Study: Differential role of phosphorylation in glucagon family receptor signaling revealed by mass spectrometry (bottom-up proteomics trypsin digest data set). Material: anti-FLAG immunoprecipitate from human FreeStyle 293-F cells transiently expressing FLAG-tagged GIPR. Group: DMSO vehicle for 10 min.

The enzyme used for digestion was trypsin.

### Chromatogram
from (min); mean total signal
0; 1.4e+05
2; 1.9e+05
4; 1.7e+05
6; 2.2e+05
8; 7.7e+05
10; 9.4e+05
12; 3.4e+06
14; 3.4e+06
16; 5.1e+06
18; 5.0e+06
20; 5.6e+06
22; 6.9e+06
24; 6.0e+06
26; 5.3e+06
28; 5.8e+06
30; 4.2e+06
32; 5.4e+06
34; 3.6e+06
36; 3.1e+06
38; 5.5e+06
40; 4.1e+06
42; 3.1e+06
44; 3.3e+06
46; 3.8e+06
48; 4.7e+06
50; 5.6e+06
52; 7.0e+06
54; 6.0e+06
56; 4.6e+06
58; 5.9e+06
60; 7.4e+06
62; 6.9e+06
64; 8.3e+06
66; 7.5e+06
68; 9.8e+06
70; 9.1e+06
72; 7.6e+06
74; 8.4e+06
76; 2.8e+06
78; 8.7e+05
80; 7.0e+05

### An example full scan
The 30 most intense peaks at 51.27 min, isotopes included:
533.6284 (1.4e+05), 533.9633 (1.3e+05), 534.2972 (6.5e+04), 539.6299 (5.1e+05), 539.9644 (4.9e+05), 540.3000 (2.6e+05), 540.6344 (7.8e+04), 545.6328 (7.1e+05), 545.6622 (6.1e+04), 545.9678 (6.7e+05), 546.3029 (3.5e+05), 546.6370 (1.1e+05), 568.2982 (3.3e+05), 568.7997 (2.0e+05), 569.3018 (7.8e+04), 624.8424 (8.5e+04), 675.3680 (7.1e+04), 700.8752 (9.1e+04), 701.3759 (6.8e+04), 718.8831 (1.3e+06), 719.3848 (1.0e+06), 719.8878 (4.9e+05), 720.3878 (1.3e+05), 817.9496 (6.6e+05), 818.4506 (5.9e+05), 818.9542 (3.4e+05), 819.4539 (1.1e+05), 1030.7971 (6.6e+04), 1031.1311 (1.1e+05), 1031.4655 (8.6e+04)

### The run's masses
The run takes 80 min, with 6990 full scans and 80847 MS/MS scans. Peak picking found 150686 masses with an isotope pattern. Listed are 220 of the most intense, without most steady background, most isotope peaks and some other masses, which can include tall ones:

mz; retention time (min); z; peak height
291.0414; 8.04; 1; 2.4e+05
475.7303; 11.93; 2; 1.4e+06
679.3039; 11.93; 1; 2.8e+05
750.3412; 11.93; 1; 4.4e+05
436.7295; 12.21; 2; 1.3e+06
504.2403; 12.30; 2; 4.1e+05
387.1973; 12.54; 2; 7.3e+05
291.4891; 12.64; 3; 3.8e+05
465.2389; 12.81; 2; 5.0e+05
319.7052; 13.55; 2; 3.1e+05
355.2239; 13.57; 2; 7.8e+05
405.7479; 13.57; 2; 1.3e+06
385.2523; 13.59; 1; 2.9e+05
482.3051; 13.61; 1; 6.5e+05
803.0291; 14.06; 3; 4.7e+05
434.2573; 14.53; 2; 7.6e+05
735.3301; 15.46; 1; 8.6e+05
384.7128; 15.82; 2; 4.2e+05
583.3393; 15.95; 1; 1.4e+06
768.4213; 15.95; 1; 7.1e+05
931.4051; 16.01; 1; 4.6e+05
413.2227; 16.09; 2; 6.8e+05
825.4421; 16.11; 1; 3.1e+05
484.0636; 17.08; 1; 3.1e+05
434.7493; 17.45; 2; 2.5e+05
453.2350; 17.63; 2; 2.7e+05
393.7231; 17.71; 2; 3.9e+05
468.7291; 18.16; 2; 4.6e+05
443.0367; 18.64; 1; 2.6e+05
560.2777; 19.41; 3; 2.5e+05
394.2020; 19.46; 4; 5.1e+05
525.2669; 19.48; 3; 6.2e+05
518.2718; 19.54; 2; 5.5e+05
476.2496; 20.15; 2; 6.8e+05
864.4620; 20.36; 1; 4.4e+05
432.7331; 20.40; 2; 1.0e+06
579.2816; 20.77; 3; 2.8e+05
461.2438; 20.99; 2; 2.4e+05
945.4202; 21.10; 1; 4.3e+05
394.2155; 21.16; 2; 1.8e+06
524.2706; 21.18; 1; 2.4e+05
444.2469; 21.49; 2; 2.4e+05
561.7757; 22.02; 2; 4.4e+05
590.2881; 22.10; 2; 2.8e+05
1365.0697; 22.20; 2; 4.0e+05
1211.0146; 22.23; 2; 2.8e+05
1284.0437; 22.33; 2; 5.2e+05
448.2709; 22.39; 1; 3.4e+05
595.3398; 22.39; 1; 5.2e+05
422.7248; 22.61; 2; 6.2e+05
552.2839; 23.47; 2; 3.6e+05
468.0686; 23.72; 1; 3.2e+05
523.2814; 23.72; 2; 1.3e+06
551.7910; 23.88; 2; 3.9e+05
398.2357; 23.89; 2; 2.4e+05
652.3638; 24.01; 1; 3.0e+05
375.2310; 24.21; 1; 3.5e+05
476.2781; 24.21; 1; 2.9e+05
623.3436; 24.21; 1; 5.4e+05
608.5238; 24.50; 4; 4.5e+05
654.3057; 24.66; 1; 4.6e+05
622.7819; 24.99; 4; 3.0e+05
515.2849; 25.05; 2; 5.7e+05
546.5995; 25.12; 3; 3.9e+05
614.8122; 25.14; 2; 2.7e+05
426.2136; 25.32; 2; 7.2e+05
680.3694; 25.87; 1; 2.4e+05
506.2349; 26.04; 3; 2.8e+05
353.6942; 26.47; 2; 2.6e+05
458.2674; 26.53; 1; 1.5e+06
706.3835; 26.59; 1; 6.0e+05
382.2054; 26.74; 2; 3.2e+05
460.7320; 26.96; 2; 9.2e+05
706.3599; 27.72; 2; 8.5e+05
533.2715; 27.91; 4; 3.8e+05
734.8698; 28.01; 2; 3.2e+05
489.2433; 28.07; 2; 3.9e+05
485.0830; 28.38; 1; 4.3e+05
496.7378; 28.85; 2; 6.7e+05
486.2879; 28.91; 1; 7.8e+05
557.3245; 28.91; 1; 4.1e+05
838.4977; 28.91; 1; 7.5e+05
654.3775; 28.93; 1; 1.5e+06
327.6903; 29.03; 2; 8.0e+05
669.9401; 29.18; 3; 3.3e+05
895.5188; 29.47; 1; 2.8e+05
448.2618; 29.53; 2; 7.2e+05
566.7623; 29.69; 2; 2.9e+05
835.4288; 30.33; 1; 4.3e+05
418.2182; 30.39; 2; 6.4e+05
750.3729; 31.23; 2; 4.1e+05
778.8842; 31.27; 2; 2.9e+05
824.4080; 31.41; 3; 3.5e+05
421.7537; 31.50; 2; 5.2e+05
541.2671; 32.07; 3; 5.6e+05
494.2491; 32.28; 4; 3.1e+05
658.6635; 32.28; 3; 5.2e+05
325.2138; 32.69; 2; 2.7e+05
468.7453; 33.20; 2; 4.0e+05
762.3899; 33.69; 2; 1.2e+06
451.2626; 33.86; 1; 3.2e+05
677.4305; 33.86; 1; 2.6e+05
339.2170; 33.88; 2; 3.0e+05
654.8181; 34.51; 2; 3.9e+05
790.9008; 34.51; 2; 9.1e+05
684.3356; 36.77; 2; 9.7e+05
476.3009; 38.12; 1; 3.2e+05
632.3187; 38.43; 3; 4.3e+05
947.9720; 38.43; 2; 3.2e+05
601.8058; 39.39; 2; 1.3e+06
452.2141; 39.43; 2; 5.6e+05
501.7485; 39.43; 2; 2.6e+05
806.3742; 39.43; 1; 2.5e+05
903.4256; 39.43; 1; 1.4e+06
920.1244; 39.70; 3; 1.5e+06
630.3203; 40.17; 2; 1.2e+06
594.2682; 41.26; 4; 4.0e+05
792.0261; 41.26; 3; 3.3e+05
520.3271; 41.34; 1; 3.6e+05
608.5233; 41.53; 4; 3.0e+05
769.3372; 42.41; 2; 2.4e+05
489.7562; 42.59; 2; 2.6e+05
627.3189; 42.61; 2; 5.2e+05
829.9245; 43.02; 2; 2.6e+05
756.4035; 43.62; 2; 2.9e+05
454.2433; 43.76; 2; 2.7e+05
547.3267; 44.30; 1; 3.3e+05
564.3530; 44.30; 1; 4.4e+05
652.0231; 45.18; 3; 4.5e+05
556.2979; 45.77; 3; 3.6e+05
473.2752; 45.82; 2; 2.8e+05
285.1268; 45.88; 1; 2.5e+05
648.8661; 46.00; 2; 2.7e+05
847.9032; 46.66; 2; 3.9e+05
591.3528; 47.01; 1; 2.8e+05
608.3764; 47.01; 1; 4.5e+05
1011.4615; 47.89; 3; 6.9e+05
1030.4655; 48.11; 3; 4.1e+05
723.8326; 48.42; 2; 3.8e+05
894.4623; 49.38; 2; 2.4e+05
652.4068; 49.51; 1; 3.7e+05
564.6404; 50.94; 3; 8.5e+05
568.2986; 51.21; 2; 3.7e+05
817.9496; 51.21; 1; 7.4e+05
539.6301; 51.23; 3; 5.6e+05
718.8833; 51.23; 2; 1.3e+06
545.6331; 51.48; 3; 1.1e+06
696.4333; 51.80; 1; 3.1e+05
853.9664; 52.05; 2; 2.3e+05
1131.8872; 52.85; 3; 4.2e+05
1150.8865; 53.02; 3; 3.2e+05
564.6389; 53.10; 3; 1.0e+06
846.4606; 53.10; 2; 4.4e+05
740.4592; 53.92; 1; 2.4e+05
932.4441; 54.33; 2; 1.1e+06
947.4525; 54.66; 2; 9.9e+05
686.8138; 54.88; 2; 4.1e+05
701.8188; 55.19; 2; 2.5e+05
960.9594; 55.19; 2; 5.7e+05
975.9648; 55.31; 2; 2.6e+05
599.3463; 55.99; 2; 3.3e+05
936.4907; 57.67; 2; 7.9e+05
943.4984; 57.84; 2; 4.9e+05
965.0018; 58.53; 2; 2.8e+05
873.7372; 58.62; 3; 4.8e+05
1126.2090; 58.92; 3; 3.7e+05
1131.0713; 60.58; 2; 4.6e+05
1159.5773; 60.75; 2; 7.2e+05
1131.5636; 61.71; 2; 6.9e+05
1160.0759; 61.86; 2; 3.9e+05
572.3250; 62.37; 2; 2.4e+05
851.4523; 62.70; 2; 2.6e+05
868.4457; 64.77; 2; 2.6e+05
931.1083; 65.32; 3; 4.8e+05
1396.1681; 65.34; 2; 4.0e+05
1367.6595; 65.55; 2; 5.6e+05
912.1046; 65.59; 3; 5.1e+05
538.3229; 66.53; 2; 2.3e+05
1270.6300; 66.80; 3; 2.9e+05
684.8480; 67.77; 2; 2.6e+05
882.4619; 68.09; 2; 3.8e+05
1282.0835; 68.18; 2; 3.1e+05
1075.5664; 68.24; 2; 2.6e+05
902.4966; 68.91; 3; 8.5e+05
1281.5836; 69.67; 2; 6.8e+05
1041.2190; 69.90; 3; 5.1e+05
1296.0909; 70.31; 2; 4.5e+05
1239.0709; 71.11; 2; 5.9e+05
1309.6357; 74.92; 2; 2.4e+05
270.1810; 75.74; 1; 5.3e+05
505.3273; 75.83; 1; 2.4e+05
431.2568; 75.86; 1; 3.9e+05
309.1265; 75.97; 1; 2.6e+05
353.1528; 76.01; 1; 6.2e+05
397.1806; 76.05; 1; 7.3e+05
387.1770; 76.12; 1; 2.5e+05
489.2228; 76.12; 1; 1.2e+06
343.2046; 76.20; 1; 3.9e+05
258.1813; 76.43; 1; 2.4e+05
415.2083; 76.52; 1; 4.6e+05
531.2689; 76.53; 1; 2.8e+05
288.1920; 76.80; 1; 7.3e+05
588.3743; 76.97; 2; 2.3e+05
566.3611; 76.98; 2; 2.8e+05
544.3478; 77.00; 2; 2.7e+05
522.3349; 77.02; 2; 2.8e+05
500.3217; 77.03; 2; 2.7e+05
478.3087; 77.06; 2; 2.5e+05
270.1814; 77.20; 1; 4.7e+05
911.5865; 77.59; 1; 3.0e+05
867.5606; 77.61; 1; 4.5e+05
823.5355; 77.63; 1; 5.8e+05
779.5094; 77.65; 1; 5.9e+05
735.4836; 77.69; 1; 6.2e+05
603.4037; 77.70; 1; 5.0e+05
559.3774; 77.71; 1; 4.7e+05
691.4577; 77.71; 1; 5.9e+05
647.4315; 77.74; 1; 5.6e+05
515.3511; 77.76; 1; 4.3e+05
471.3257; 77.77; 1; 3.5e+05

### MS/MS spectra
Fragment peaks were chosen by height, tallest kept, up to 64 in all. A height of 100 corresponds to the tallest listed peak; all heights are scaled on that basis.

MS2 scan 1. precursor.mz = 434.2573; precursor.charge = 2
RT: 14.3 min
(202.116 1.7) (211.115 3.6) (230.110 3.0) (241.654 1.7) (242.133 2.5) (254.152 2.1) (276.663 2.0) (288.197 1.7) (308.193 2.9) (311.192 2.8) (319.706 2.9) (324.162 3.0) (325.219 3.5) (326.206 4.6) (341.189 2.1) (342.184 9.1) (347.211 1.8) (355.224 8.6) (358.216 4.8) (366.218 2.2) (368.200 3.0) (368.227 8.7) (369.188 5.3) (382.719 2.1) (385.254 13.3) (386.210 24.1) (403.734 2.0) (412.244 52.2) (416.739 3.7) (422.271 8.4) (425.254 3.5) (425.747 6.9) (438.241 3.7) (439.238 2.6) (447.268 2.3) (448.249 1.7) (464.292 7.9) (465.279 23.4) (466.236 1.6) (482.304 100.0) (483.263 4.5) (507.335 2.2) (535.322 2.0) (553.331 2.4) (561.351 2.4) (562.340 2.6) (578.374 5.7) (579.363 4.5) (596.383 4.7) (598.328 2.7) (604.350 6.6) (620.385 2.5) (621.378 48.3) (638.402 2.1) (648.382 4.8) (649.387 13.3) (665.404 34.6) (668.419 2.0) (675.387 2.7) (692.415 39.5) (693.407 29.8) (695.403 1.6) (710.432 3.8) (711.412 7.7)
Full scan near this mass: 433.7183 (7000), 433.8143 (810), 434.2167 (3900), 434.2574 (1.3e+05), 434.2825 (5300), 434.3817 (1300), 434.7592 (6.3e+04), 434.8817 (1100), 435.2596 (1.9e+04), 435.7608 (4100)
Fragment assignments:
| m/z | ion |
|---|---|
| 202.116 | a2 |
| 230.110 | b2 |
| 241.654 | y4++ |
| 242.133 | b4++ |
| 288.197 | y2 |
| 308.193 | int. PPL |
| 311.192 | y5-NH3++ |
| 319.706 | y5++ |
| 347.211 | b6++ |
| 355.224 | y6++ |
| 358.216 | a3 |
| 368.200 | b3-H2O |
| 368.227 | y3-NH3 |
| 369.188 | b3-NH3 |
| 385.254 | y3 |
| 386.210 | b3 |
| 425.254 | precursor-H2O++ |
| 425.747 | precursor-NH3++ |
| 464.292 | y4-H2O |
| 465.279 | y4-NH3 |
| 466.236 | b4-NH3 |
| 482.304 | y4 |
| 483.263 | b4 |
| 621.378 | y5-NH3 |
| 638.402 | y5 |
| 665.404 | a6 |
| 675.387 | b6-H2O |
| 692.415 | y6-NH3 |
| 693.407 | b6 |
Potential peptides:
1. [Carbamidomethyl]-TARPPLR	high

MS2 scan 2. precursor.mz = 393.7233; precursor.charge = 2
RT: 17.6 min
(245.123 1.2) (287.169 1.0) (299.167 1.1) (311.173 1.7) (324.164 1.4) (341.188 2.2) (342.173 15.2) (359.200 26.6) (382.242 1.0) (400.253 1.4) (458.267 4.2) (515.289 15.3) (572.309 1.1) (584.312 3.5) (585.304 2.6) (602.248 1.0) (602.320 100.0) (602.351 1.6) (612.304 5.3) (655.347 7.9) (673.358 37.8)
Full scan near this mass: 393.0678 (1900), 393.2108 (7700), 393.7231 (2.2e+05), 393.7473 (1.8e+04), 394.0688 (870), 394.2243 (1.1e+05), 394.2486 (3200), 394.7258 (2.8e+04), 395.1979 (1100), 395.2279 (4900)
Fragment assignments:
| m/z | ion |
|---|---|
| 245.123 | y2-NH3 |
| 311.173 | b4-H2O |
| 341.188 | y3-H2O |
| 342.173 | y3-NH3 |
| 359.200 | y3 |
| 458.267 | y4 |
| 515.289 | y5 |
| 584.312 | y6-H2O |
| 602.320 | y6 |
| 655.347 | y7-H2O |
| 673.358 | y7 |
Potential peptides:
1. LASGVPSR	very high

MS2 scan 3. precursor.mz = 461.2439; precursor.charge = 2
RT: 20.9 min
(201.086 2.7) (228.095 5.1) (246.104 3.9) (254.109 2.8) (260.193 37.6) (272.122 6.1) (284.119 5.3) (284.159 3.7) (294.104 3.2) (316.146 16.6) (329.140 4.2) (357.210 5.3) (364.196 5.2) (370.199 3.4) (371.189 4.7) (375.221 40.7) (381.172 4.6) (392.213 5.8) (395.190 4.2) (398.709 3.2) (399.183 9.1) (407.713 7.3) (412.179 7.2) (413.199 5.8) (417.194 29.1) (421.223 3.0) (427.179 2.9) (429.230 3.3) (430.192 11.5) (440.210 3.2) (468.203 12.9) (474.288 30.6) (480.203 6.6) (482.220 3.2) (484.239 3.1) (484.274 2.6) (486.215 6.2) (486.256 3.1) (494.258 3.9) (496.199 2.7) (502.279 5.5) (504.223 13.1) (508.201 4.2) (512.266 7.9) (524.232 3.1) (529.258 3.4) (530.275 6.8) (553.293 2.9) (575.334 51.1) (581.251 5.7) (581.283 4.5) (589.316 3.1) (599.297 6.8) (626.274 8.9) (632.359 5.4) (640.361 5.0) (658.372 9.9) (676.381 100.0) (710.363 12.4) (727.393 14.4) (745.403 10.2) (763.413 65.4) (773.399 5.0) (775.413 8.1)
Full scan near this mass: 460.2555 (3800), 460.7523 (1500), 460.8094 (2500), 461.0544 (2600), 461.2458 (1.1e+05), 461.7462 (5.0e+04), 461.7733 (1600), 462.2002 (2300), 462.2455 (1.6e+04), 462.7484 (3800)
Fragment assignments:
| m/z | ion |
|---|---|
| 228.095 | b2-H2O |
| 246.104 | b2 |
| 260.193 | y2 |
| 316.146 | int. TVD |
| 329.140 | b3-H2O |
| 357.210 | y3-H2O |
| 375.221 | y3 |
| 417.194 | int. TTVD |
| 429.230 | int. TVDL |
| 430.192 | b4-H2O |
| 474.288 | y4 |
| 529.258 | b5-H2O |
| 575.334 | y5 |
| 658.372 | y6-H2O |
| 676.381 | y6 |
| 745.403 | y7-H2O |
| 763.413 | y7 |
Potential peptides:
1. [Carbamidomethyl]-TSTTVDLK	high

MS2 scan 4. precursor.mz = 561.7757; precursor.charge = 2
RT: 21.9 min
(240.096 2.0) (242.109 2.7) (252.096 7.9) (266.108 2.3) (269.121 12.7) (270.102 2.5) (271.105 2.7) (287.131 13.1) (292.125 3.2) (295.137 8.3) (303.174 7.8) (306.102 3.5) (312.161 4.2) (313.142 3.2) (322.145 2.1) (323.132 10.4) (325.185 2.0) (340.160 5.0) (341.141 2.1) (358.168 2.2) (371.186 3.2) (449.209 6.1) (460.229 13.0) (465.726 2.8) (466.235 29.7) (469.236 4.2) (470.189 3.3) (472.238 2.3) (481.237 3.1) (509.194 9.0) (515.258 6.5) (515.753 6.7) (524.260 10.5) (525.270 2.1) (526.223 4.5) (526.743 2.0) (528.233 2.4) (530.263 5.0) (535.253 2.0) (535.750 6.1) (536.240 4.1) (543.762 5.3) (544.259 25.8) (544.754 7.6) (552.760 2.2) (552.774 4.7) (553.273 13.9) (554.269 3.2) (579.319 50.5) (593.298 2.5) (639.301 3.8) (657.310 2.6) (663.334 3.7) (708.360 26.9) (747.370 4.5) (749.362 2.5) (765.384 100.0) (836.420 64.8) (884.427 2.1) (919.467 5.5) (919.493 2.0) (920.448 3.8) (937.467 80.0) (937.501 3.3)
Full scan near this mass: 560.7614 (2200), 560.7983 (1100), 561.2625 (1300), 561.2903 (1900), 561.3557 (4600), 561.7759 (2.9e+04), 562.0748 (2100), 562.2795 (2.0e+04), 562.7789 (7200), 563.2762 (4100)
Fragment assignments:
| m/z | ion |
|---|---|
| 269.121 | b3-H2O |
| 270.102 | b3-NH3 |
| 287.131 | b3 |
| 292.125 | int. YQ |
| 303.174 | y2 |
| 340.160 | b4-H2O |
| 341.141 | b4-NH3 |
| 358.168 | b4 |
| 371.186 | int. AGEL |
| 449.209 | y3-NH3 |
| 460.229 | y8-H2O++ |
| 466.235 | y3 |
| 469.236 | y8++ |
| 524.260 | y9-H2O++ |
| 526.223 | b6-H2O |
| 552.774 | precursor-H2O++ |
| 579.319 | y4 |
| 639.301 | b7-H2O |
| 657.310 | b7 |
| 708.360 | y5 |
| 747.370 | y6-H2O |
| 765.384 | y6 |
| 836.420 | y7 |
| 919.467 | y8-H2O |
| 920.448 | y8-NH3 |
| 937.467 | y8 |
Potential peptides:
1. GQTAGELYQR	very high
Source protein: Gastric inhibitory polypeptide receptor (GIPR, P48546)

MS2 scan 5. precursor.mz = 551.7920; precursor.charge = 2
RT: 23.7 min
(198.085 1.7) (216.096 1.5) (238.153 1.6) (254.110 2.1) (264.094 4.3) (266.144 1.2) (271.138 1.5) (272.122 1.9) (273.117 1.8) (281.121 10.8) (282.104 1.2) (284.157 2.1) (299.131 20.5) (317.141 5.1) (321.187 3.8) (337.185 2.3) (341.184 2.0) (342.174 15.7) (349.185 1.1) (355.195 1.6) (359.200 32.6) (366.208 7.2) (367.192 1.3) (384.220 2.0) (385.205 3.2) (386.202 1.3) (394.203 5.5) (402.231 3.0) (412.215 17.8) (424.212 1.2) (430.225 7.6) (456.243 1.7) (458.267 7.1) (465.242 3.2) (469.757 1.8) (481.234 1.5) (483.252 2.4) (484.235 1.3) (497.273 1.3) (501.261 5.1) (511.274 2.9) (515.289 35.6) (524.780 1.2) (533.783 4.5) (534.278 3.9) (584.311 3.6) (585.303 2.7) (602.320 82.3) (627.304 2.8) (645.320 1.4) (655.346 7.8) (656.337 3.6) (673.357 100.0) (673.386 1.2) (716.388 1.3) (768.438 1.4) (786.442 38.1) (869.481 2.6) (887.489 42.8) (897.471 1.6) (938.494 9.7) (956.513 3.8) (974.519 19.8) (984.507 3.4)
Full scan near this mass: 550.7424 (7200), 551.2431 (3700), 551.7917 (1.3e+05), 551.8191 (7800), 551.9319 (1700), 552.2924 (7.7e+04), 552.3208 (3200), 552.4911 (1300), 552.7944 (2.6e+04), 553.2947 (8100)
Against scan 2, this peptide measures about 316.14 Da heavier. Recurring here: scan 2's y3, y4, y5, y6 and y7.
Fragment assignments:
| m/z | ion |
|---|---|
| 198.085 | b2-H2O |
| 216.096 | b2 |
| 284.157 | int. VPS |
| 299.131 | b3-H2O |
| 317.141 | b3 |
| 337.185 | y7++ |
| 342.174 | y3-NH3 |
| 359.200 | y3 |
| 385.205 | y8-NH3++ |
| 402.231 | a4 |
| 412.215 | b4-H2O |
| 430.225 | b4 |
| 458.267 | y4 |
| 483.252 | b5-H2O |
| 497.273 | y5-H2O |
| 501.261 | b5 |
| 515.289 | y5 |
| 584.311 | y6-H2O |
| 585.303 | y6-NH3 |
| 602.320 | y6 |
| 627.304 | b7-H2O |
| 645.320 | b7 |
| 655.346 | y7-H2O |
| 656.337 | y7-NH3 |
| 673.357 | y7 |
| 768.438 | y8-H2O |
| 786.442 | y8 |
| 869.481 | y9-H2O |
| 887.489 | y9 |
| 956.513 | y10-H2O |
| 974.519 | y10 |
Potential peptides:
1. [Carbamidomethyl]-ASTLASGVPSR	high

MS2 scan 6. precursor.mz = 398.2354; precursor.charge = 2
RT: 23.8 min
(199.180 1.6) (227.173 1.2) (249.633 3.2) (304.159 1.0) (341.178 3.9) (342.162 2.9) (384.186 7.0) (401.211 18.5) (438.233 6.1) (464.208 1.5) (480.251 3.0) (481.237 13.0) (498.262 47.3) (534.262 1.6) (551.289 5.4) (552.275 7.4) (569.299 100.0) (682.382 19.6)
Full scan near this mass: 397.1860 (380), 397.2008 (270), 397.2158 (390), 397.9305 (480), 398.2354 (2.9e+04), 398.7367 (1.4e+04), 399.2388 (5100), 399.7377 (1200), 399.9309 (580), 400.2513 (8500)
Fragment assignments:
| m/z | ion |
|---|---|
| 199.180 | a2 |
| 227.173 | b2 |
| 249.633 | y4++ |
| 304.159 | y2 |
| 384.186 | y3-NH3 |
| 401.211 | y3 |
| 480.251 | y4-H2O |
| 481.237 | y4-NH3 |
| 498.262 | y4 |
| 551.289 | y5-H2O |
| 552.275 | y5-NH3 |
| 569.299 | y5 |
| 682.382 | y6 |
Potential peptides:
1. IIAPPER	very high
Source protein: Actin, cytoplasmic 2 (ACTG1, P63261) (or a close relative)

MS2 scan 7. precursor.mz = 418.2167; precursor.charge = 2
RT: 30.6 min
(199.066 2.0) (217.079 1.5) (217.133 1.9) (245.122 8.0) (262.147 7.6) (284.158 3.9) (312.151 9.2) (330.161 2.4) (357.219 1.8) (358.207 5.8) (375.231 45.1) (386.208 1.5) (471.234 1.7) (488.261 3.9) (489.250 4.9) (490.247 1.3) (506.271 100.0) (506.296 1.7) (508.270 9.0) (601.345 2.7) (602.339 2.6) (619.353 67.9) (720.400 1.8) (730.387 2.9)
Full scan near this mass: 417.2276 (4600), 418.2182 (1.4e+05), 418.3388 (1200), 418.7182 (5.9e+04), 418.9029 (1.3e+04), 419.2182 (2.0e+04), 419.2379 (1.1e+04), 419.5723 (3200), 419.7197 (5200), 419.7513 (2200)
Fragment assignments:
| m/z | ion |
|---|---|
| 199.066 | b2-H2O |
| 217.079 | b2 |
| 245.122 | y2-NH3 |
| 262.147 | y2 |
| 312.151 | b3-H2O |
| 330.161 | b3 |
| 357.219 | y3-H2O |
| 358.207 | y3-NH3 |
| 375.231 | y3 |
| 488.261 | y4-H2O |
| 506.271 | y4 |
| 601.345 | y5-H2O |
| 619.353 | y5 |
| 720.400 | y6 |
Potential peptides:
1. DTLMISR	very high

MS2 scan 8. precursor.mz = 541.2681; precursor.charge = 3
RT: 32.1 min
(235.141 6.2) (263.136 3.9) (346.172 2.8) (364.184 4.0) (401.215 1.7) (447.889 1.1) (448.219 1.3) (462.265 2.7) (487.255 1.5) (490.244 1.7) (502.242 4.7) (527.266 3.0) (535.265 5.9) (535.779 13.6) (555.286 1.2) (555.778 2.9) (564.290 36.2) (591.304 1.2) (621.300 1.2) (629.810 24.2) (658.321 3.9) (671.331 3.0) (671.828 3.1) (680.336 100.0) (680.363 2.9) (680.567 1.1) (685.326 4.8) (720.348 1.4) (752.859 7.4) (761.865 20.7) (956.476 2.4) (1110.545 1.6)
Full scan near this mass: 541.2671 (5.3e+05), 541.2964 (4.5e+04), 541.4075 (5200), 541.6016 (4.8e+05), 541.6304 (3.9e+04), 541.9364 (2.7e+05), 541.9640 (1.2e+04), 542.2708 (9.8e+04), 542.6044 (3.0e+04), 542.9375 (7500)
Fragment assignments:
| m/z | ion |
|---|---|
| 235.141 | a2 |
| 263.136 | b2 |
| 346.172 | b3-H2O |
| 364.184 | b3 |
| 462.265 | y4 |
| 487.255 | y8++ |
| 527.266 | y9-NH3++ |
| 535.265 | precursor-H2O+++ |
| 535.779 | y9++ |
| 555.286 | y10-H2O++ |
| 555.778 | y10-NH3++ |
| 564.290 | y10++ |
| 591.304 | y5 |
| 621.300 | y11-NH3++ |
| 629.810 | y11++ |
| 671.331 | y12-H2O++ |
| 671.828 | b12-H2O++ |
| 680.336 | y12++ |
| 720.348 | y6 |
| 752.859 | y13-H2O++ |
| 761.865 | y13++ |
| 956.476 | y8-NH3 |
| 1110.545 | y10-NH3 |
Potential peptides:
1. VYTMGPPREELSSR	very high

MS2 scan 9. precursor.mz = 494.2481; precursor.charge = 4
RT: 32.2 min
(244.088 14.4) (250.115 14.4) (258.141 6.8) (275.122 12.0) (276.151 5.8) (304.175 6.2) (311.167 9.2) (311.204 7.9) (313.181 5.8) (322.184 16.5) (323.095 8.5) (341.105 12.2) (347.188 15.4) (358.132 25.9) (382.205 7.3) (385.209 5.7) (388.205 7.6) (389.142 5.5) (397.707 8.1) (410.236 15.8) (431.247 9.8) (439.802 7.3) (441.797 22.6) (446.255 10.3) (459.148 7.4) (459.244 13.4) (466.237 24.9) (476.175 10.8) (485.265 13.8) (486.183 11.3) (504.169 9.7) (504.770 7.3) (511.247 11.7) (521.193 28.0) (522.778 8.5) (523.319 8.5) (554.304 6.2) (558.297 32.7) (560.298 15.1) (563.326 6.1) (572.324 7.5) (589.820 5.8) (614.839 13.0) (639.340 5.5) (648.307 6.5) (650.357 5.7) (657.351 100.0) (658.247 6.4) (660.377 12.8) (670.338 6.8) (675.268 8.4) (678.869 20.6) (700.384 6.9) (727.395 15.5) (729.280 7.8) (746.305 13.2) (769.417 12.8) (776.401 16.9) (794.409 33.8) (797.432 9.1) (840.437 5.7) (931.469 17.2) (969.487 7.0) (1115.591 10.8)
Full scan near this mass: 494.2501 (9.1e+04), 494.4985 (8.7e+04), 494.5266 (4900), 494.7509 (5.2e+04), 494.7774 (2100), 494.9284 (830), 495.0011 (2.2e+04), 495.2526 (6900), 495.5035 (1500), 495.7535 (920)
Fragment assignments:
| m/z | ion |
|---|---|
| 244.088 | b2 |
| 258.141 | y2-H2O |
| 275.122 | int. HH |
| 276.151 | y2 |
| 311.167 | int. PNV |
| 322.184 | int. AIH |
| 341.105 | b3-NH3 |
| 347.188 | y3 |
| 358.132 | b3 |
| 382.205 | int. PNVA |
| 388.205 | int. IHH |
| 397.707 | y7++ |
| 410.236 | int. PGAIA |
| 446.255 | y4 |
| 459.244 | int. AIHH |
| 466.237 | y8++ |
| 485.265 | y14+++ |
| 504.169 | b4-NH3 |
| 511.247 | int. PNVAE |
| 521.193 | b4 |
| 522.778 | y9++ |
| 523.319 | int. PGAIAI |
| 558.297 | y10++ |
| 560.298 | y5 |
| 614.839 | y11++ |
| 639.340 | y6-H2O |
| 650.357 | y12++ |
| 657.351 | y6 |
| 658.247 | b6-NH3 |
| 675.268 | b6 |
| 678.869 | y13++ |
| 727.395 | y14++ |
| 729.280 | b7-NH3 |
| 746.305 | b7 |
| 776.401 | y7-H2O |
| 794.409 | y7 |
| 931.469 | y8 |
| 1115.591 | y10 |
Potential peptides:
1. DQNYPGAIAIHHPNVAEK	very high
Source protein: Protease 1 (P15636, Achromobacter lyticus), a common contaminant

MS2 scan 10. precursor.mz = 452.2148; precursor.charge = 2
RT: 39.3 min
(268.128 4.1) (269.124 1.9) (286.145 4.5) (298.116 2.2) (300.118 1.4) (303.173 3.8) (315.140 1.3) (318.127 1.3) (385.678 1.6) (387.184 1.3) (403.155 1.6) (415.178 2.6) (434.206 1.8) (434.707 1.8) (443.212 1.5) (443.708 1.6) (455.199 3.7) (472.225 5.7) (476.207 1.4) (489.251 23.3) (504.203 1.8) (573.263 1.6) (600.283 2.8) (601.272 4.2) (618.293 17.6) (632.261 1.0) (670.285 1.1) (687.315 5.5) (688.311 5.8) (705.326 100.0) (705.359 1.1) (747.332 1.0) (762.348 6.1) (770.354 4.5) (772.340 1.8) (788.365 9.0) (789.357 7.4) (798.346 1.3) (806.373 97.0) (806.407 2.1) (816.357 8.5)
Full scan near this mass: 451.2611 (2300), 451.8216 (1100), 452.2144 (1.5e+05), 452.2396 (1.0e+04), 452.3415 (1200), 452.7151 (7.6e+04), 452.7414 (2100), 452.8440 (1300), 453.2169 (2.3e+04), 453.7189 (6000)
Fragment assignments:
| m/z | ion |
|---|---|
| 268.128 | b3-H2O |
| 286.145 | y2-NH3 |
| 300.118 | int. TSE-H2O |
| 303.173 | y2 |
| 315.140 | int. WQ |
| 318.127 | int. TSE |
| 387.184 | a4 |
| 403.155 | int. SEW |
| 415.178 | b4 |
| 443.212 | precursor-H2O++ |
| 443.708 | precursor-NH3++ |
| 472.225 | y3-NH3 |
| 489.251 | y3 |
| 504.203 | int. TSEW |
| 600.283 | y4-H2O |
| 601.272 | y4-NH3 |
| 618.293 | y4 |
| 687.315 | y5-H2O |
| 705.326 | y5 |
| 788.365 | y6-H2O |
| 806.373 | y6 |
Potential peptides:
1. PTSEWQR	very high

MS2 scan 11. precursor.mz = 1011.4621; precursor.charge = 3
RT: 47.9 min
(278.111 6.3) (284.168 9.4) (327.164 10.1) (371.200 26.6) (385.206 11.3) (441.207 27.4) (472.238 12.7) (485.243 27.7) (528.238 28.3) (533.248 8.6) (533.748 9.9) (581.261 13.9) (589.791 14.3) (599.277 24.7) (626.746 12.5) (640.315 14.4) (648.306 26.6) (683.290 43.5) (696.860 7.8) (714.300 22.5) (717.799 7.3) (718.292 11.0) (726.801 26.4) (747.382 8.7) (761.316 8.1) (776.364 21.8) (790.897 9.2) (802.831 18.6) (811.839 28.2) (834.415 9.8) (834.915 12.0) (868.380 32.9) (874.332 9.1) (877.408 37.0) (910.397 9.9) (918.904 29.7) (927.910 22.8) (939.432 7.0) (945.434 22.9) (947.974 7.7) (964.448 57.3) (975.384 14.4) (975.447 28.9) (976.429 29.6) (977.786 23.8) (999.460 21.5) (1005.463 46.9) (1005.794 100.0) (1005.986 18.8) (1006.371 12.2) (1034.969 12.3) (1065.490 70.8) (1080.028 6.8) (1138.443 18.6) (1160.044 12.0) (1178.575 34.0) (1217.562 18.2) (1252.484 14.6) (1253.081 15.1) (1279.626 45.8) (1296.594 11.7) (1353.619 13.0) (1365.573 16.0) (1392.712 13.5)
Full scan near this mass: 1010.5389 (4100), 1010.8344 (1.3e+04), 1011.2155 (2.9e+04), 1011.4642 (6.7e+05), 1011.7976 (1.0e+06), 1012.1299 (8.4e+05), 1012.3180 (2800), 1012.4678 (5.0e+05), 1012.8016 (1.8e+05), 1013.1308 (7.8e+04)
Fragment assignments:
| m/z | ion |
|---|---|
| 278.111 | int. YN |
| 284.168 | y2 |
| 327.164 | b3 |
| 371.200 | y3 |
| 441.207 | b4 |
| 485.243 | y4 |
| 528.238 | b5 |
| 533.248 | y9++ |
| 533.748 | y9++ iso1 |
| 581.261 | b6-H2O |
| 589.791 | y10++ |
| 599.277 | b6 |
| 640.315 | y11++ |
| 648.306 | y5 |
| 696.860 | y12++ |
| 714.300 | b7 |
| 747.382 | y13++ |
| 776.364 | y6 |
| 790.897 | y14++ |
| 834.415 | y15++ |
| 834.915 | y15++ iso1 |
| 874.332 | b8 |
| 877.408 | y7 |
| 945.434 | y25+++ |
| 947.974 | y17++ |
| 964.448 | y8 |
| 975.384 | b9 |
| 977.786 | y26+++ |
| 1005.463 | precursor-H2O+++ |
| 1005.794 | precursor-NH3+++ |
| 1065.490 | y9 |
| 1080.028 | y19++ |
| 1138.443 | b10 |
| 1160.044 | y20++ |
| 1178.575 | y10 |
| 1217.562 | y21++ |
| 1252.484 | b11 |
| 1253.081 | y22++ |
| 1279.626 | y11 |
| 1296.594 | y23++ |
| 1353.619 | y24++ |
| 1365.573 | b12 |
| 1392.712 | y12 |
Potential peptides:
1. TPQNSADC[Carbamidomethyl]TYNLSSTLTLTSTQYNSHK	high
2. PTQNSADC[Carbamidomethyl]TYNLSSTLTLTSTQYNSHK	very low
The order of two neighbouring residues is in doubt.

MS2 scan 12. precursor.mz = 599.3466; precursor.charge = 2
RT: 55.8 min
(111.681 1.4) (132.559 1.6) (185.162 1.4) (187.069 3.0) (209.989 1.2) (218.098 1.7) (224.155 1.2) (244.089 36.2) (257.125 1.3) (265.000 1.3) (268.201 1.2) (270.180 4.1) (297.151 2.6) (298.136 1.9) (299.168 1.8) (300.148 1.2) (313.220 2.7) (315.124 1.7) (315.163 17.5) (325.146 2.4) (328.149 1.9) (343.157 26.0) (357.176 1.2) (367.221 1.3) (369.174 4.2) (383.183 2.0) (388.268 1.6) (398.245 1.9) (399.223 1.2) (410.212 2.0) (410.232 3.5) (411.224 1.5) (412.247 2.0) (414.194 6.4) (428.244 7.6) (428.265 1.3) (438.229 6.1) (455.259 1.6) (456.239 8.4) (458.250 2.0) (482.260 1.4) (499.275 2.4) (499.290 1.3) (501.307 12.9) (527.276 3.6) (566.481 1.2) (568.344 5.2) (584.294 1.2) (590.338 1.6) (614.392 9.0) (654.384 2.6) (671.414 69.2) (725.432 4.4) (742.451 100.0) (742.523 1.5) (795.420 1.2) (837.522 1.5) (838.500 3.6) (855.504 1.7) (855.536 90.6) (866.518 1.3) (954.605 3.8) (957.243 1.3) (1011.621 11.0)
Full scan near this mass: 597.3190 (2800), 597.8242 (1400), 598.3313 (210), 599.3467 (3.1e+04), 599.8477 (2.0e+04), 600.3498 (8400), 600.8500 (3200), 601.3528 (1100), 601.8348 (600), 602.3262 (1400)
Fragment assignments:
| m/z | ion |
|---|---|
| 187.069 | b2 |
| 244.089 | b3 |
| 270.180 | int. GVI |
| 315.163 | a4 |
| 325.146 | b4-H2O |
| 343.157 | b4 |
| 428.244 | a5 |
| 428.265 | y8++ |
| 438.229 | b5-H2O |
| 456.239 | b5 |
| 501.307 | y4 |
| 527.276 | b6 |
| 584.294 | b7 |
| 590.338 | precursor-H2O++ |
| 614.392 | y5 |
| 654.384 | y6-NH3 |
| 671.414 | y6 |
| 725.432 | y7-NH3 |
| 742.451 | y7 |
| 838.500 | y8-NH3 |
| 855.536 | y8 |
| 954.605 | y9 |
| 1011.621 | y10 |
Potential peptides:
1. DAGVIAGLNVLR	very high
Source protein: Heat shock 70 kDa protein 1A (HSPA1A, P0DMV8) (or a close relative)

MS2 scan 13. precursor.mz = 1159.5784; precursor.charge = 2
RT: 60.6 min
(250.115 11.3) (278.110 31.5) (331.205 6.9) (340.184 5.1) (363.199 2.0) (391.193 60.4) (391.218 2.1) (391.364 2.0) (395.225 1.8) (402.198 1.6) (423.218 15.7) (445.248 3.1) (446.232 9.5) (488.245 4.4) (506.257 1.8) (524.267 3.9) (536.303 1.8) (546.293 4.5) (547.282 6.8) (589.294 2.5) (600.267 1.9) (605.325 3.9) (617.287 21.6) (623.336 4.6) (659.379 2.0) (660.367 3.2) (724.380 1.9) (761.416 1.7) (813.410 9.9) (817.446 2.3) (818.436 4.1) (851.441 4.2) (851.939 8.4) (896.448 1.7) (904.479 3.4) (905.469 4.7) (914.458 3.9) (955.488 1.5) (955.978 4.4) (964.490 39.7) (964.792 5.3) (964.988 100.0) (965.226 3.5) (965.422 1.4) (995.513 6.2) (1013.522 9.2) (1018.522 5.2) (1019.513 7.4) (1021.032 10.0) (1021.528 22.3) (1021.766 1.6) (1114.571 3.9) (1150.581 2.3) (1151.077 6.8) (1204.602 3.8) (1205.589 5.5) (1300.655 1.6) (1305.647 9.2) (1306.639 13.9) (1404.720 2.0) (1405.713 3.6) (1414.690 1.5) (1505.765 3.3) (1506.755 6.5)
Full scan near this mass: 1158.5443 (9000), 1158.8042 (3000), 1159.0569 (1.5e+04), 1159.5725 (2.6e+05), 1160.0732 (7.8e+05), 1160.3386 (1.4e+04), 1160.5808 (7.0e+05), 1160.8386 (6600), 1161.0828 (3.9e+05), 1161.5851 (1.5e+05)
Fragment assignments:
| m/z | ion |
|---|---|
| 250.115 | a2 |
| 278.110 | b2 |
| 331.205 | y3 |
| 340.184 | int. LPE |
| 363.199 | a3 |
| 391.193 | b3 |
| 423.218 | int. PEPV |
| 445.248 | y4 |
| 488.245 | b4 |
| 524.267 | int. PEPVT |
| 546.293 | y5 |
| 589.294 | a5 |
| 617.287 | b5 |
| 623.336 | int. PEPVTV |
| 659.379 | y6 |
| 813.410 | b7 |
| 817.446 | y8 |
| 851.441 | y16++ |
| 851.939 | y16++ iso1 |
| 896.448 | b8-H2O |
| 904.479 | y9 |
| 914.458 | b8 |
| 955.488 | y18-H2O++ |
| 955.978 | y18-NH3++ |
| 964.490 | y18++ |
| 995.513 | b9-H2O |
| 1013.522 | b9 |
| 1018.522 | y10 |
| 1021.032 | y19++ |
| 1021.528 | y19++ iso1 |
| 1114.571 | b10 |
| 1150.581 | precursor-H2O++ |
| 1151.077 | precursor-NH3++ |
| 1204.602 | y11 |
| 1300.655 | b11 |
| 1305.647 | y12 |
| 1306.639 | y12 iso1 |
| 1404.720 | y13 |
| 1414.690 | b12 |
| 1505.765 | y14 |
Potential peptides:
1. [Carbamidomethyl]-GYLPEPVTVTWNSGTLTNGVR	moderate

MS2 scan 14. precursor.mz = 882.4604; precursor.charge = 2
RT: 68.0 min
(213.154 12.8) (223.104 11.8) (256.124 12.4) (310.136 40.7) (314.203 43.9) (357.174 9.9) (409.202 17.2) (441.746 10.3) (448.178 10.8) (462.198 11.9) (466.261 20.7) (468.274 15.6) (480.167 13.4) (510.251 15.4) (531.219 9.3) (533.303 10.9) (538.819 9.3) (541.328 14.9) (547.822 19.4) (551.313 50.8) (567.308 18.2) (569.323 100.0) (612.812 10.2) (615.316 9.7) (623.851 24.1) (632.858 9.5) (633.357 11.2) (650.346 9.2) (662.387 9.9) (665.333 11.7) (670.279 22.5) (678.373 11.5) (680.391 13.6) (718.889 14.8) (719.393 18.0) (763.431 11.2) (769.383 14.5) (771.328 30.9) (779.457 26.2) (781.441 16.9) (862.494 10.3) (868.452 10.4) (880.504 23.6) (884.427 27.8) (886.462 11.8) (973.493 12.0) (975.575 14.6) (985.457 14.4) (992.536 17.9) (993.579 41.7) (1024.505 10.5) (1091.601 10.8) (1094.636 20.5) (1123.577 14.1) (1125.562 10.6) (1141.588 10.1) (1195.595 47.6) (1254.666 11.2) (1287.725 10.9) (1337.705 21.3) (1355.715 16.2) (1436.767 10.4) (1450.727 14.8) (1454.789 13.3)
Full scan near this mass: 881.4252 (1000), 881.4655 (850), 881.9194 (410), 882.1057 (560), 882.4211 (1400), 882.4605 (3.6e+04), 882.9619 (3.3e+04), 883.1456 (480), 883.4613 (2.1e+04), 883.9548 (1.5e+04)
Fragment assignments:
| m/z | ion |
|---|---|
| 213.154 | b2 |
| 223.104 | y2 |
| 310.136 | y3 |
| 314.203 | b3 |
| 409.202 | y4 |
| 448.178 | int. C[Carbamidomethyl]TVS |
| 462.198 | int. TC[Carbamidomethyl]TV |
| 466.261 | int. PTPGL |
| 510.251 | y5 |
| 567.308 | int. PTPGLT |
| 670.279 | y6 |
| 771.328 | y7 |
| 779.457 | b8 |
| 862.494 | b9-H2O |
| 880.504 | b9 |
| 975.575 | b10-H2O |
| 985.457 | y9 |
| 993.579 | b10 |
| 1094.636 | b11 |
| 1254.666 | b12 |
| 1337.705 | b13-H2O |
| 1355.715 | b13 |
| 1436.767 | b14-H2O |
| 1450.727 | y14 |
| 1454.789 | b14 |
Potential peptides:
1. LVTPTPGLTLTC[Carbamidomethyl]TVSGF	high
2. LVTPTGPLTLTC[Carbamidomethyl]TVSGF	very low
The order of two neighbouring residues is in doubt.

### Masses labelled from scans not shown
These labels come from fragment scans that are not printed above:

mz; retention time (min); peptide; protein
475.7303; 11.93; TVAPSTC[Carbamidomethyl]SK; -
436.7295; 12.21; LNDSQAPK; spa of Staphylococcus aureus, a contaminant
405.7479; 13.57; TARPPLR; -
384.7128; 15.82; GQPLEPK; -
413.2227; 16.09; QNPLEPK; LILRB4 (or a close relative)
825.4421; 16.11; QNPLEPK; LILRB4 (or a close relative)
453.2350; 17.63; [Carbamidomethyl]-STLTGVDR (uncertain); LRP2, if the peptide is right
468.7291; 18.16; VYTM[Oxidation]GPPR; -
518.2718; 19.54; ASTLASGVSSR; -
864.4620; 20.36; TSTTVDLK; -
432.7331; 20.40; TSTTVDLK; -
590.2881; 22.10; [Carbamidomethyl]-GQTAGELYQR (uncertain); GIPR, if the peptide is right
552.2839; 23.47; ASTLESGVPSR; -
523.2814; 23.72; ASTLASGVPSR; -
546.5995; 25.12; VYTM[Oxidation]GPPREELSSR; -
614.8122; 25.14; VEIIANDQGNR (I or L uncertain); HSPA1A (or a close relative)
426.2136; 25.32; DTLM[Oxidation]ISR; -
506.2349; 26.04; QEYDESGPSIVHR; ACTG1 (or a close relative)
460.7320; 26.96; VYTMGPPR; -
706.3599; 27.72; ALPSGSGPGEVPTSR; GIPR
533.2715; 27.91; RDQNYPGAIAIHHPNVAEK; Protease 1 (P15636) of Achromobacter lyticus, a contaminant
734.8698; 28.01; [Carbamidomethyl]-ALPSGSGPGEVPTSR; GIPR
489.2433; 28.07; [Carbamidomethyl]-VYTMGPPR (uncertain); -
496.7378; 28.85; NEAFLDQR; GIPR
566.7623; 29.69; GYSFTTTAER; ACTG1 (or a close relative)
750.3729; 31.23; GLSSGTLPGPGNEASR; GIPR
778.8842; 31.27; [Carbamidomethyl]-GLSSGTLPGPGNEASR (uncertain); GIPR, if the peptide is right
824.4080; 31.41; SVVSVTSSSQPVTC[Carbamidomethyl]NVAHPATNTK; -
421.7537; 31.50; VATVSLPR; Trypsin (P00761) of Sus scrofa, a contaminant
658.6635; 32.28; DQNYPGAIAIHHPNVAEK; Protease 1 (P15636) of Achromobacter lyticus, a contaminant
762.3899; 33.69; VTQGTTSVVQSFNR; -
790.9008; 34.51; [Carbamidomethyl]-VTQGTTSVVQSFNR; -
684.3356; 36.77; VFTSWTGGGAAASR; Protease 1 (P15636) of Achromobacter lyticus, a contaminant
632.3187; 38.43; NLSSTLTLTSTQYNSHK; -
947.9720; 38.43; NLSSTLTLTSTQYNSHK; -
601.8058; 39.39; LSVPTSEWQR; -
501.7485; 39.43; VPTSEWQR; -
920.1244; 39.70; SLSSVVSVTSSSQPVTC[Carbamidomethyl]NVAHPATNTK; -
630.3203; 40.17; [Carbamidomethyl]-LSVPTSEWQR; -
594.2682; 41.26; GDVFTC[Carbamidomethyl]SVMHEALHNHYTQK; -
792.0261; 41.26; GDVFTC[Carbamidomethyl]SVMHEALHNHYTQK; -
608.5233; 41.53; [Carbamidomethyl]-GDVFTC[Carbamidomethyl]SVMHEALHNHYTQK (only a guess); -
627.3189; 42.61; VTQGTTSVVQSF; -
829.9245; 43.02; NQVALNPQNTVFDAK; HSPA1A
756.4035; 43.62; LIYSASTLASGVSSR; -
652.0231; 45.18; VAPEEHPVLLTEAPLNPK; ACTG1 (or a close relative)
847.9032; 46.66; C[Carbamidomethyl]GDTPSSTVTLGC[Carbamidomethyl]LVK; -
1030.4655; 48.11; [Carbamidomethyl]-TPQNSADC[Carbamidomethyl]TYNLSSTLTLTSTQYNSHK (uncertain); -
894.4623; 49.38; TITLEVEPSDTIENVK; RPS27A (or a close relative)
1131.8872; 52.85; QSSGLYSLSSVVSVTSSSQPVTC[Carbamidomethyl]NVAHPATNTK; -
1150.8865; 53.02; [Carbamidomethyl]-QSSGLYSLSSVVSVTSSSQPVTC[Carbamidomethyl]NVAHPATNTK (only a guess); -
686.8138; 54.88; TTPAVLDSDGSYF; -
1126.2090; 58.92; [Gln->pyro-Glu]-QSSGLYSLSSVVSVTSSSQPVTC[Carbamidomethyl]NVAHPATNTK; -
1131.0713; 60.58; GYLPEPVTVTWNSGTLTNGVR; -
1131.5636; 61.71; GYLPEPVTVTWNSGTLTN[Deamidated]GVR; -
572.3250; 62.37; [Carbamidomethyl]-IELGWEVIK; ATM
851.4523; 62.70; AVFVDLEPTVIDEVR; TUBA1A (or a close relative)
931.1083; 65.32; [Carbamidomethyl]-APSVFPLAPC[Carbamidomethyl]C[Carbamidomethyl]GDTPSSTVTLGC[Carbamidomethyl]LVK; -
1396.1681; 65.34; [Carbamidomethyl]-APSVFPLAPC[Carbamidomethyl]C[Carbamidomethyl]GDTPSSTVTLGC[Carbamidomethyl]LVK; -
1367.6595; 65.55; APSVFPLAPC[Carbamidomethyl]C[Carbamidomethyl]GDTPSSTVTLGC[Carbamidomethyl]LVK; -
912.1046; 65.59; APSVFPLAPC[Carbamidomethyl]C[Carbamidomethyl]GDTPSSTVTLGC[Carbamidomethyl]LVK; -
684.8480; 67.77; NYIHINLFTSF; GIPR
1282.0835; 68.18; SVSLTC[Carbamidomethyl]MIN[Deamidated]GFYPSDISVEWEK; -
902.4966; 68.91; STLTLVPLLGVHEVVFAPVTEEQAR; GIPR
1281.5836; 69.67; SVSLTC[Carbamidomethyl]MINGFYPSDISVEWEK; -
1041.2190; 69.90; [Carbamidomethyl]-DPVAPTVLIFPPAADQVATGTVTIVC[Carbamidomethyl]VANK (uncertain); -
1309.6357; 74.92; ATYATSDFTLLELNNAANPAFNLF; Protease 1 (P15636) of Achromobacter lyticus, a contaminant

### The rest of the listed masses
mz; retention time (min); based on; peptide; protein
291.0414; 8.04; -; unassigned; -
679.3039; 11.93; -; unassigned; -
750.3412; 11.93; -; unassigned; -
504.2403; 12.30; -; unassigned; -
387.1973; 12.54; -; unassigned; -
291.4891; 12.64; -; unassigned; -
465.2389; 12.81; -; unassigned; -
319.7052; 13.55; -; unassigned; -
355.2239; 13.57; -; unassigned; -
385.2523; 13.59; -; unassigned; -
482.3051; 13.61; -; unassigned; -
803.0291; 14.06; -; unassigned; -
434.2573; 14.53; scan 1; [Carbamidomethyl]-TARPPLR; -
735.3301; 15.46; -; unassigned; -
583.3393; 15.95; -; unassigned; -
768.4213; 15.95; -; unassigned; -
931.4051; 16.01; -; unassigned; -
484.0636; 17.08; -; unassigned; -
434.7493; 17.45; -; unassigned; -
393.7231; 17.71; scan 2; LASGVPSR; -
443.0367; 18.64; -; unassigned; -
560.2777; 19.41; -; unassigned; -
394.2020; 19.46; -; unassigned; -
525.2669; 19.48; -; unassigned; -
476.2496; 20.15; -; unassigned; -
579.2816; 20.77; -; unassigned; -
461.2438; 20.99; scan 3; [Carbamidomethyl]-TSTTVDLK; -
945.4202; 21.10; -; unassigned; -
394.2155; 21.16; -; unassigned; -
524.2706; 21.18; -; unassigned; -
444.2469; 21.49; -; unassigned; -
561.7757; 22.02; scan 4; GQTAGELYQR; GIPR
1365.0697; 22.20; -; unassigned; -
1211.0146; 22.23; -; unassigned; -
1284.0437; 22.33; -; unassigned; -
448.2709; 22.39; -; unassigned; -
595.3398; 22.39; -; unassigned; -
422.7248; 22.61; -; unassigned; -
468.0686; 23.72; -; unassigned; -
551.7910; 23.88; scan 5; [Carbamidomethyl]-ASTLASGVPSR; -
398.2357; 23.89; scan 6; IIAPPER; ACTG1 (or a close relative)
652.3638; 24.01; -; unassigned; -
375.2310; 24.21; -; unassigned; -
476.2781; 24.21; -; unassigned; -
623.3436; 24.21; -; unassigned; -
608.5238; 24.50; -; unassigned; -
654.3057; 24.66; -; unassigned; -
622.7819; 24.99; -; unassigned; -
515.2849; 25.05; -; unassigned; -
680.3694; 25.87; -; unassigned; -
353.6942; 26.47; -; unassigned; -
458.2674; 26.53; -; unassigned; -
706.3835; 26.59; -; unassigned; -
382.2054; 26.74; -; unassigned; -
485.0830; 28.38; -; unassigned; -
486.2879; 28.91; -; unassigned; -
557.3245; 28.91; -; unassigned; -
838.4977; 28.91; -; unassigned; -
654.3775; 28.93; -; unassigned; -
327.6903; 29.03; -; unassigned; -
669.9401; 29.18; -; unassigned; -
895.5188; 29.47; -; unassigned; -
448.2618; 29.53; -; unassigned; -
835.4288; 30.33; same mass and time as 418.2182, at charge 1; DTLMISR; -
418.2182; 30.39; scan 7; DTLMISR; -
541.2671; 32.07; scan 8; VYTMGPPREELSSR; -
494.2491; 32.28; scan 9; DQNYPGAIAIHHPNVAEK; Protease 1 (P15636) of Achromobacter lyticus, a contaminant
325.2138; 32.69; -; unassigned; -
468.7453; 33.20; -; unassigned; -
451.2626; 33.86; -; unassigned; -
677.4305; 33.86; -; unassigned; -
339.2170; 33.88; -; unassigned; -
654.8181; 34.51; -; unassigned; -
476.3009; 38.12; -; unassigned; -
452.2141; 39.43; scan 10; PTSEWQR; -
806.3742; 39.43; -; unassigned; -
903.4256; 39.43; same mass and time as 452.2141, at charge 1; PTSEWQR; -
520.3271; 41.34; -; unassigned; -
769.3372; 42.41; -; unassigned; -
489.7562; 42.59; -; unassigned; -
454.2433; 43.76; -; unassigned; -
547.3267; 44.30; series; probably an ethoxylated polymer, in a series with steps of C2H4O; -
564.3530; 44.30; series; probably an ethoxylated polymer, in a series with steps of C2H4O; -
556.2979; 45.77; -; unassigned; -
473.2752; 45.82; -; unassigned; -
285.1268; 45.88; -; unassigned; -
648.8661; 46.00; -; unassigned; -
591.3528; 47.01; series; probably an ethoxylated polymer, in a series with steps of C2H4O; -
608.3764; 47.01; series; probably an ethoxylated polymer, in a series with steps of C2H4O; -
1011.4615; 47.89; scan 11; TPQNSADC[Carbamidomethyl]TYNLSSTLTLTSTQYNSHK; -
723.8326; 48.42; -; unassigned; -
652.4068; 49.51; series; probably an ethoxylated polymer, in a series with steps of C2H4O; -
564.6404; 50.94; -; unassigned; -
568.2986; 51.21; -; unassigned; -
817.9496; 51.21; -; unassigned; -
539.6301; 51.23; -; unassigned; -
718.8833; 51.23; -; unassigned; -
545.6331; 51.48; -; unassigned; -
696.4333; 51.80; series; probably an ethoxylated polymer, in a series with steps of C2H4O; -
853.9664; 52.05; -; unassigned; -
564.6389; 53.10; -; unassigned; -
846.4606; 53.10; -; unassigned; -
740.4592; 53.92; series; probably an ethoxylated polymer, in a series with steps of C2H4O; -
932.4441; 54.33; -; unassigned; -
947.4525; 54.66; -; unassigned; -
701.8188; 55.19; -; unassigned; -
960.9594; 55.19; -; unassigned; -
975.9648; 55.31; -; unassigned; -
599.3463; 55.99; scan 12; DAGVIAGLNVLR; HSPA1A (or a close relative)
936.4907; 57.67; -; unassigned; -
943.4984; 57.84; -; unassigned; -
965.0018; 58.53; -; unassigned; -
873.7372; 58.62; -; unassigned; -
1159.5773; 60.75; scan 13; [Carbamidomethyl]-GYLPEPVTVTWNSGTLTNGVR (uncertain); -
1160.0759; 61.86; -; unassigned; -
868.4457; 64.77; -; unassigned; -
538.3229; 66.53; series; probably an ethoxylated polymer, in a series with steps of C2H4O; -
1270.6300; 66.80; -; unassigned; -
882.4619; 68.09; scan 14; LVTPTPGLTLTC[Carbamidomethyl]TVSGF; -
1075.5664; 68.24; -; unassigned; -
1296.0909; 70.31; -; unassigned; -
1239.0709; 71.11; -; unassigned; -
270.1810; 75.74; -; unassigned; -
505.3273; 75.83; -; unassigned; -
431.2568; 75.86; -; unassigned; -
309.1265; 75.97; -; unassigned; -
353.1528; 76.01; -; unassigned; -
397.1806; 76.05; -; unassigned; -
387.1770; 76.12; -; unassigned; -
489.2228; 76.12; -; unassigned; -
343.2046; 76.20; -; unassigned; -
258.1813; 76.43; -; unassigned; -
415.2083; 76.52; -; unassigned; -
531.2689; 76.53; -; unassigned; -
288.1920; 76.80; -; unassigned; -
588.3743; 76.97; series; probably an ethoxylated polymer, in a series with steps of C2H4O; -
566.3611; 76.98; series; probably an ethoxylated polymer, in a series with steps of C2H4O; -
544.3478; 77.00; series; probably an ethoxylated polymer, in a series with steps of C2H4O; -
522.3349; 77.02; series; probably an ethoxylated polymer, in a series with steps of C2H4O; -
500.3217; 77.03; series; probably an ethoxylated polymer, in a series with steps of C2H4O; -
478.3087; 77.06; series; probably an ethoxylated polymer, in a series with steps of C2H4O; -
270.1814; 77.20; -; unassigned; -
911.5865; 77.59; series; probably an ethoxylated polymer, in a series with steps of C2H4O; -
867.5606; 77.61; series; probably an ethoxylated polymer, in a series with steps of C2H4O; -
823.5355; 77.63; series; probably an ethoxylated polymer, in a series with steps of C2H4O; -
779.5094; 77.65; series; probably an ethoxylated polymer, in a series with steps of C2H4O; -
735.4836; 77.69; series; probably an ethoxylated polymer, in a series with steps of C2H4O; -
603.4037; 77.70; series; probably an ethoxylated polymer, in a series with steps of C2H4O; -
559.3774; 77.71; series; probably an ethoxylated polymer, in a series with steps of C2H4O; -
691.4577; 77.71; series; probably an ethoxylated polymer, in a series with steps of C2H4O; -
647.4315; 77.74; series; probably an ethoxylated polymer, in a series with steps of C2H4O; -
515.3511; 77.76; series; probably an ethoxylated polymer, in a series with steps of C2H4O; -
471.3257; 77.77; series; probably an ethoxylated polymer, in a series with steps of C2H4O; -

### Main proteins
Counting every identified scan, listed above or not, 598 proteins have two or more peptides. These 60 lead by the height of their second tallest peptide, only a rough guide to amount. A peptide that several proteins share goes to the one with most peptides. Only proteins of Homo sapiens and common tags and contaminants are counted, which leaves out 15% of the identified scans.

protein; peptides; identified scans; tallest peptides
Gastric inhibitory polypeptide receptor (GIPR, P48546); 61; 274; 8.5e+05 8.5e+05 6.7e+05
Protease 1 (P15636, Achromobacter lyticus), a common contaminant; 39; 298; 9.7e+05 5.2e+05 4.7e+05
Actin, cytoplasmic 2 (ACTG1, P63261); 43; 223; 4.5e+05 3.7e+05 2.9e+05
Heat shock 70 kDa protein 1A (HSPA1A, P0DMV8); 64; 367; 3.3e+05 2.9e+05 2.7e+05
Tubulin alpha-1A chain (TUBA1A, Q71U36) (or a close relative); 36; 190; 2.6e+05 2.2e+05 1.9e+05
Immunoglobulin G-binding protein A (spa, P38507, Staphylococcus aureus), a common contaminant; 31; 169; 1.3e+06 2.2e+05 2.1e+05
Myosin light polypeptide 6 (MYL6, P60660); 12; 71; 2.4e+05 2.2e+05 1.9e+05
Ubiquitin-ribosomal protein eS31 fusion protein (RPS27A, P62979); 9; 42; 2.4e+05 2.1e+05 1.7e+05
Elongation factor 1-alpha 1 (EEF1A1, P68104) (or a close relative); 27; 143; 2.4e+05 1.9e+05 1.9e+05
Myosin regulatory light chain 12A (MYL12A, P19105) (or a close relative); 14; 102; 1.8e+05 1.7e+05 1.1e+05
Myosin-9 (MYH9, P35579); 144; 741; 1.5e+05 1.5e+05 1.5e+05
Elongation factor 1-gamma (EEF1G, P26641); 42; 201; 1.4e+05 1.4e+05 1.3e+05
Tubulin beta chain (TUBB, P07437); 43; 259; 1.6e+05 1.2e+05 1.2e+05
Elongation factor 1-delta (EEF1D, P29692); 24; 96; 1.5e+05 1.1e+05 1.0e+05
Elongation factor 1-beta (EEF1B2, P24534); 15; 58; 1.2e+05 9.2e+04 8.2e+04
Calmodulin-1 (CALM1, P0DP23); 8; 32; 1.1e+05 8.6e+04 7.8e+04
Sarcoplasmic/endoplasmic reticulum calcium ATPase 2 (ATP2A2, P16615); 53; 200; 1.6e+05 7.3e+04 6.9e+04
Tubulin alpha-1B chain (TUBA1B, P68363) (or a close relative); 2; 16; 7.5e+04 7.0e+04
Small ribosomal subunit protein uS13 (RPS18, P62269); 12; 48; 1.2e+05 5.7e+04 5.6e+04
Albumin (ALB, P02768); 4; 14; 6.3e+04 5.7e+04 7300
Probable non-functional immunoglobulinn kappa variable 1-37 (IGKV1-37, A0A075B6S9); 3; 18; 1.4e+05 5.6e+04 2.2e+04
Small ribosomal subunit protein eS19 (RPS19, P39019); 10; 31; 5.2e+04 5.1e+04 4.6e+04
Small ribosomal subunit protein eS25 (RPS25, P62851); 4; 13; 5.2e+04 5.1e+04 4.0e+04
Albumin (ALB, P02769, Bos taurus), a common contaminant; 50; 161; 5.6e+04 4.9e+04 4.8e+04
Isoform 2 of Tropomyosin alpha-3 chain (TPM3, P06753-2); 9; 33; 5.3e+04 4.8e+04 3.6e+04
Tropomyosin alpha-4 chain (TPM4, P67936); 17; 58; 8.0e+04 4.5e+04 3.1e+04
Prohibitin-2 (PHB2, Q99623); 20; 79; 5.5e+04 4.4e+04 4.3e+04
Beta-actin-like protein 2 (ACTBL2, Q562R1); 2; 3; 6.8e+04 4.2e+04
Myosin-10 (MYH10, P35580); 87; 247; 4.4e+04 4.1e+04 3.6e+04
Stalled ribosome sensor GCN1 (GCN1, Q92616); 84; 146; 4.1e+04 3.8e+04 1.3e+04
Isoform 3 of Tropomyosin alpha-1 chain (TPM1, P09493-3) (or a close relative); 4; 7; 7.9e+04 3.8e+04 8600
Calnexin (CANX, P27824); 28; 71; 3.6e+04 3.5e+04 3.0e+04
DNA-dependent protein kinase catalytic subunit (PRKDC, P78527); 189; 395; 3.5e+04 3.4e+04 2.3e+04
Importin-9 (IPO9, Q96P70); 34; 77; 4.7e+04 3.3e+04 2.8e+04
Heat shock cognate 71 kDa protein (HSPA8, P11142); 31; 75; 5.7e+04 3.3e+04 3.0e+04
BAG family molecular chaperone regulator 2 (BAG2, O95816); 13; 36; 4.0e+04 3.3e+04 2.8e+04
Progranulin (GRN, P28799); 15; 43; 4.9e+04 3.2e+04 1.8e+04
Heterogeneous nuclear ribonucleoproteins C1/C2 (HNRNPC, P07910); 12; 33; 3.4e+04 3.2e+04 2.3e+04
Importin subunit beta-1 (KPNB1, Q14974); 37; 75; 3.9e+04 3.1e+04 2.0e+04
Large ribosomal subunit protein P2 (RPLP2, P05387); 7; 29; 3.3e+04 3.0e+04 1.8e+04
Protein transport protein Sec61 subunit alpha isoform 1 (SEC61A1, P61619); 11; 23; 4.0e+04 3.0e+04 2.8e+04
Filamin-A (FLNA, P21333); 124; 354; 5.2e+04 2.8e+04 2.6e+04
Small ribosomal subunit protein uS7 (RPS5, P46782); 10; 35; 3.8e+04 2.8e+04 1.9e+04
ADP/ATP translocase 2 (SLC25A5, P05141); 15; 34; 1.1e+05 2.8e+04 2.3e+04
Large ribosomal subunit protein eL22 (RPL22, P35268); 3; 10; 2.9e+04 2.7e+04 1.5e+04
Stress-70 protein, mitochondrial (HSPA9, P38646); 29; 90; 2.9e+04 2.5e+04 2.3e+04
Small ribosomal subunit protein uS3 (RPS3, P23396); 17; 41; 2.5e+04 2.5e+04 2.0e+04
Small ribosomal subunit protein eS7 (RPS7, P62081); 8; 26; 2.9e+04 2.5e+04 2.0e+04
Large ribosomal subunit protein eL38 (RPL38, P63173); 3; 10; 3.1e+04 2.5e+04 1.2e+04
Endoplasmic reticulum chaperone BiP (HSPA5, P11021); 27; 81; 2.5e+04 2.4e+04 2.4e+04
Puromycin-sensitive aminopeptidase (NPEPPS, P55786); 23; 39; 3.7e+04 2.4e+04 7600
Small ribosomal subunit protein eS1 (RPS3A, P61247); 13; 30; 3.9e+04 2.4e+04 2.3e+04
Large ribosomal subunit protein eL13 (RPL13, P26373); 7; 18; 2.6e+04 2.4e+04 2.0e+04
Sodium/potassium-transporting ATPase subunit alpha-1 (ATP1A1, P05023); 39; 92; 2.4e+04 2.3e+04 2.3e+04
Reticulocalbin-2 (RCN2, Q14257); 21; 62; 2.4e+04 2.3e+04 2.2e+04
Large ribosomal subunit protein eL8 (RPL7A, P62424); 12; 37; 3.3e+04 2.3e+04 2.1e+04
Leukocyte immunoglobulin-like receptor subfamily B member 4 (LILRB4, Q8NHJ6); 2; 11; 6.8e+05 2.3e+04
Large ribosomal subunit protein uL29 (RPL35, P42766); 3; 7; 3.6e+04 2.3e+04 6700
Importin-7 (IPO7, O95373); 27; 70; 2.4e+04 2.2e+04 2.2e+04
Small ribosomal subunit protein uS9 (RPS16, P62249); 9; 28; 2.6e+04 2.1e+04 1.8e+04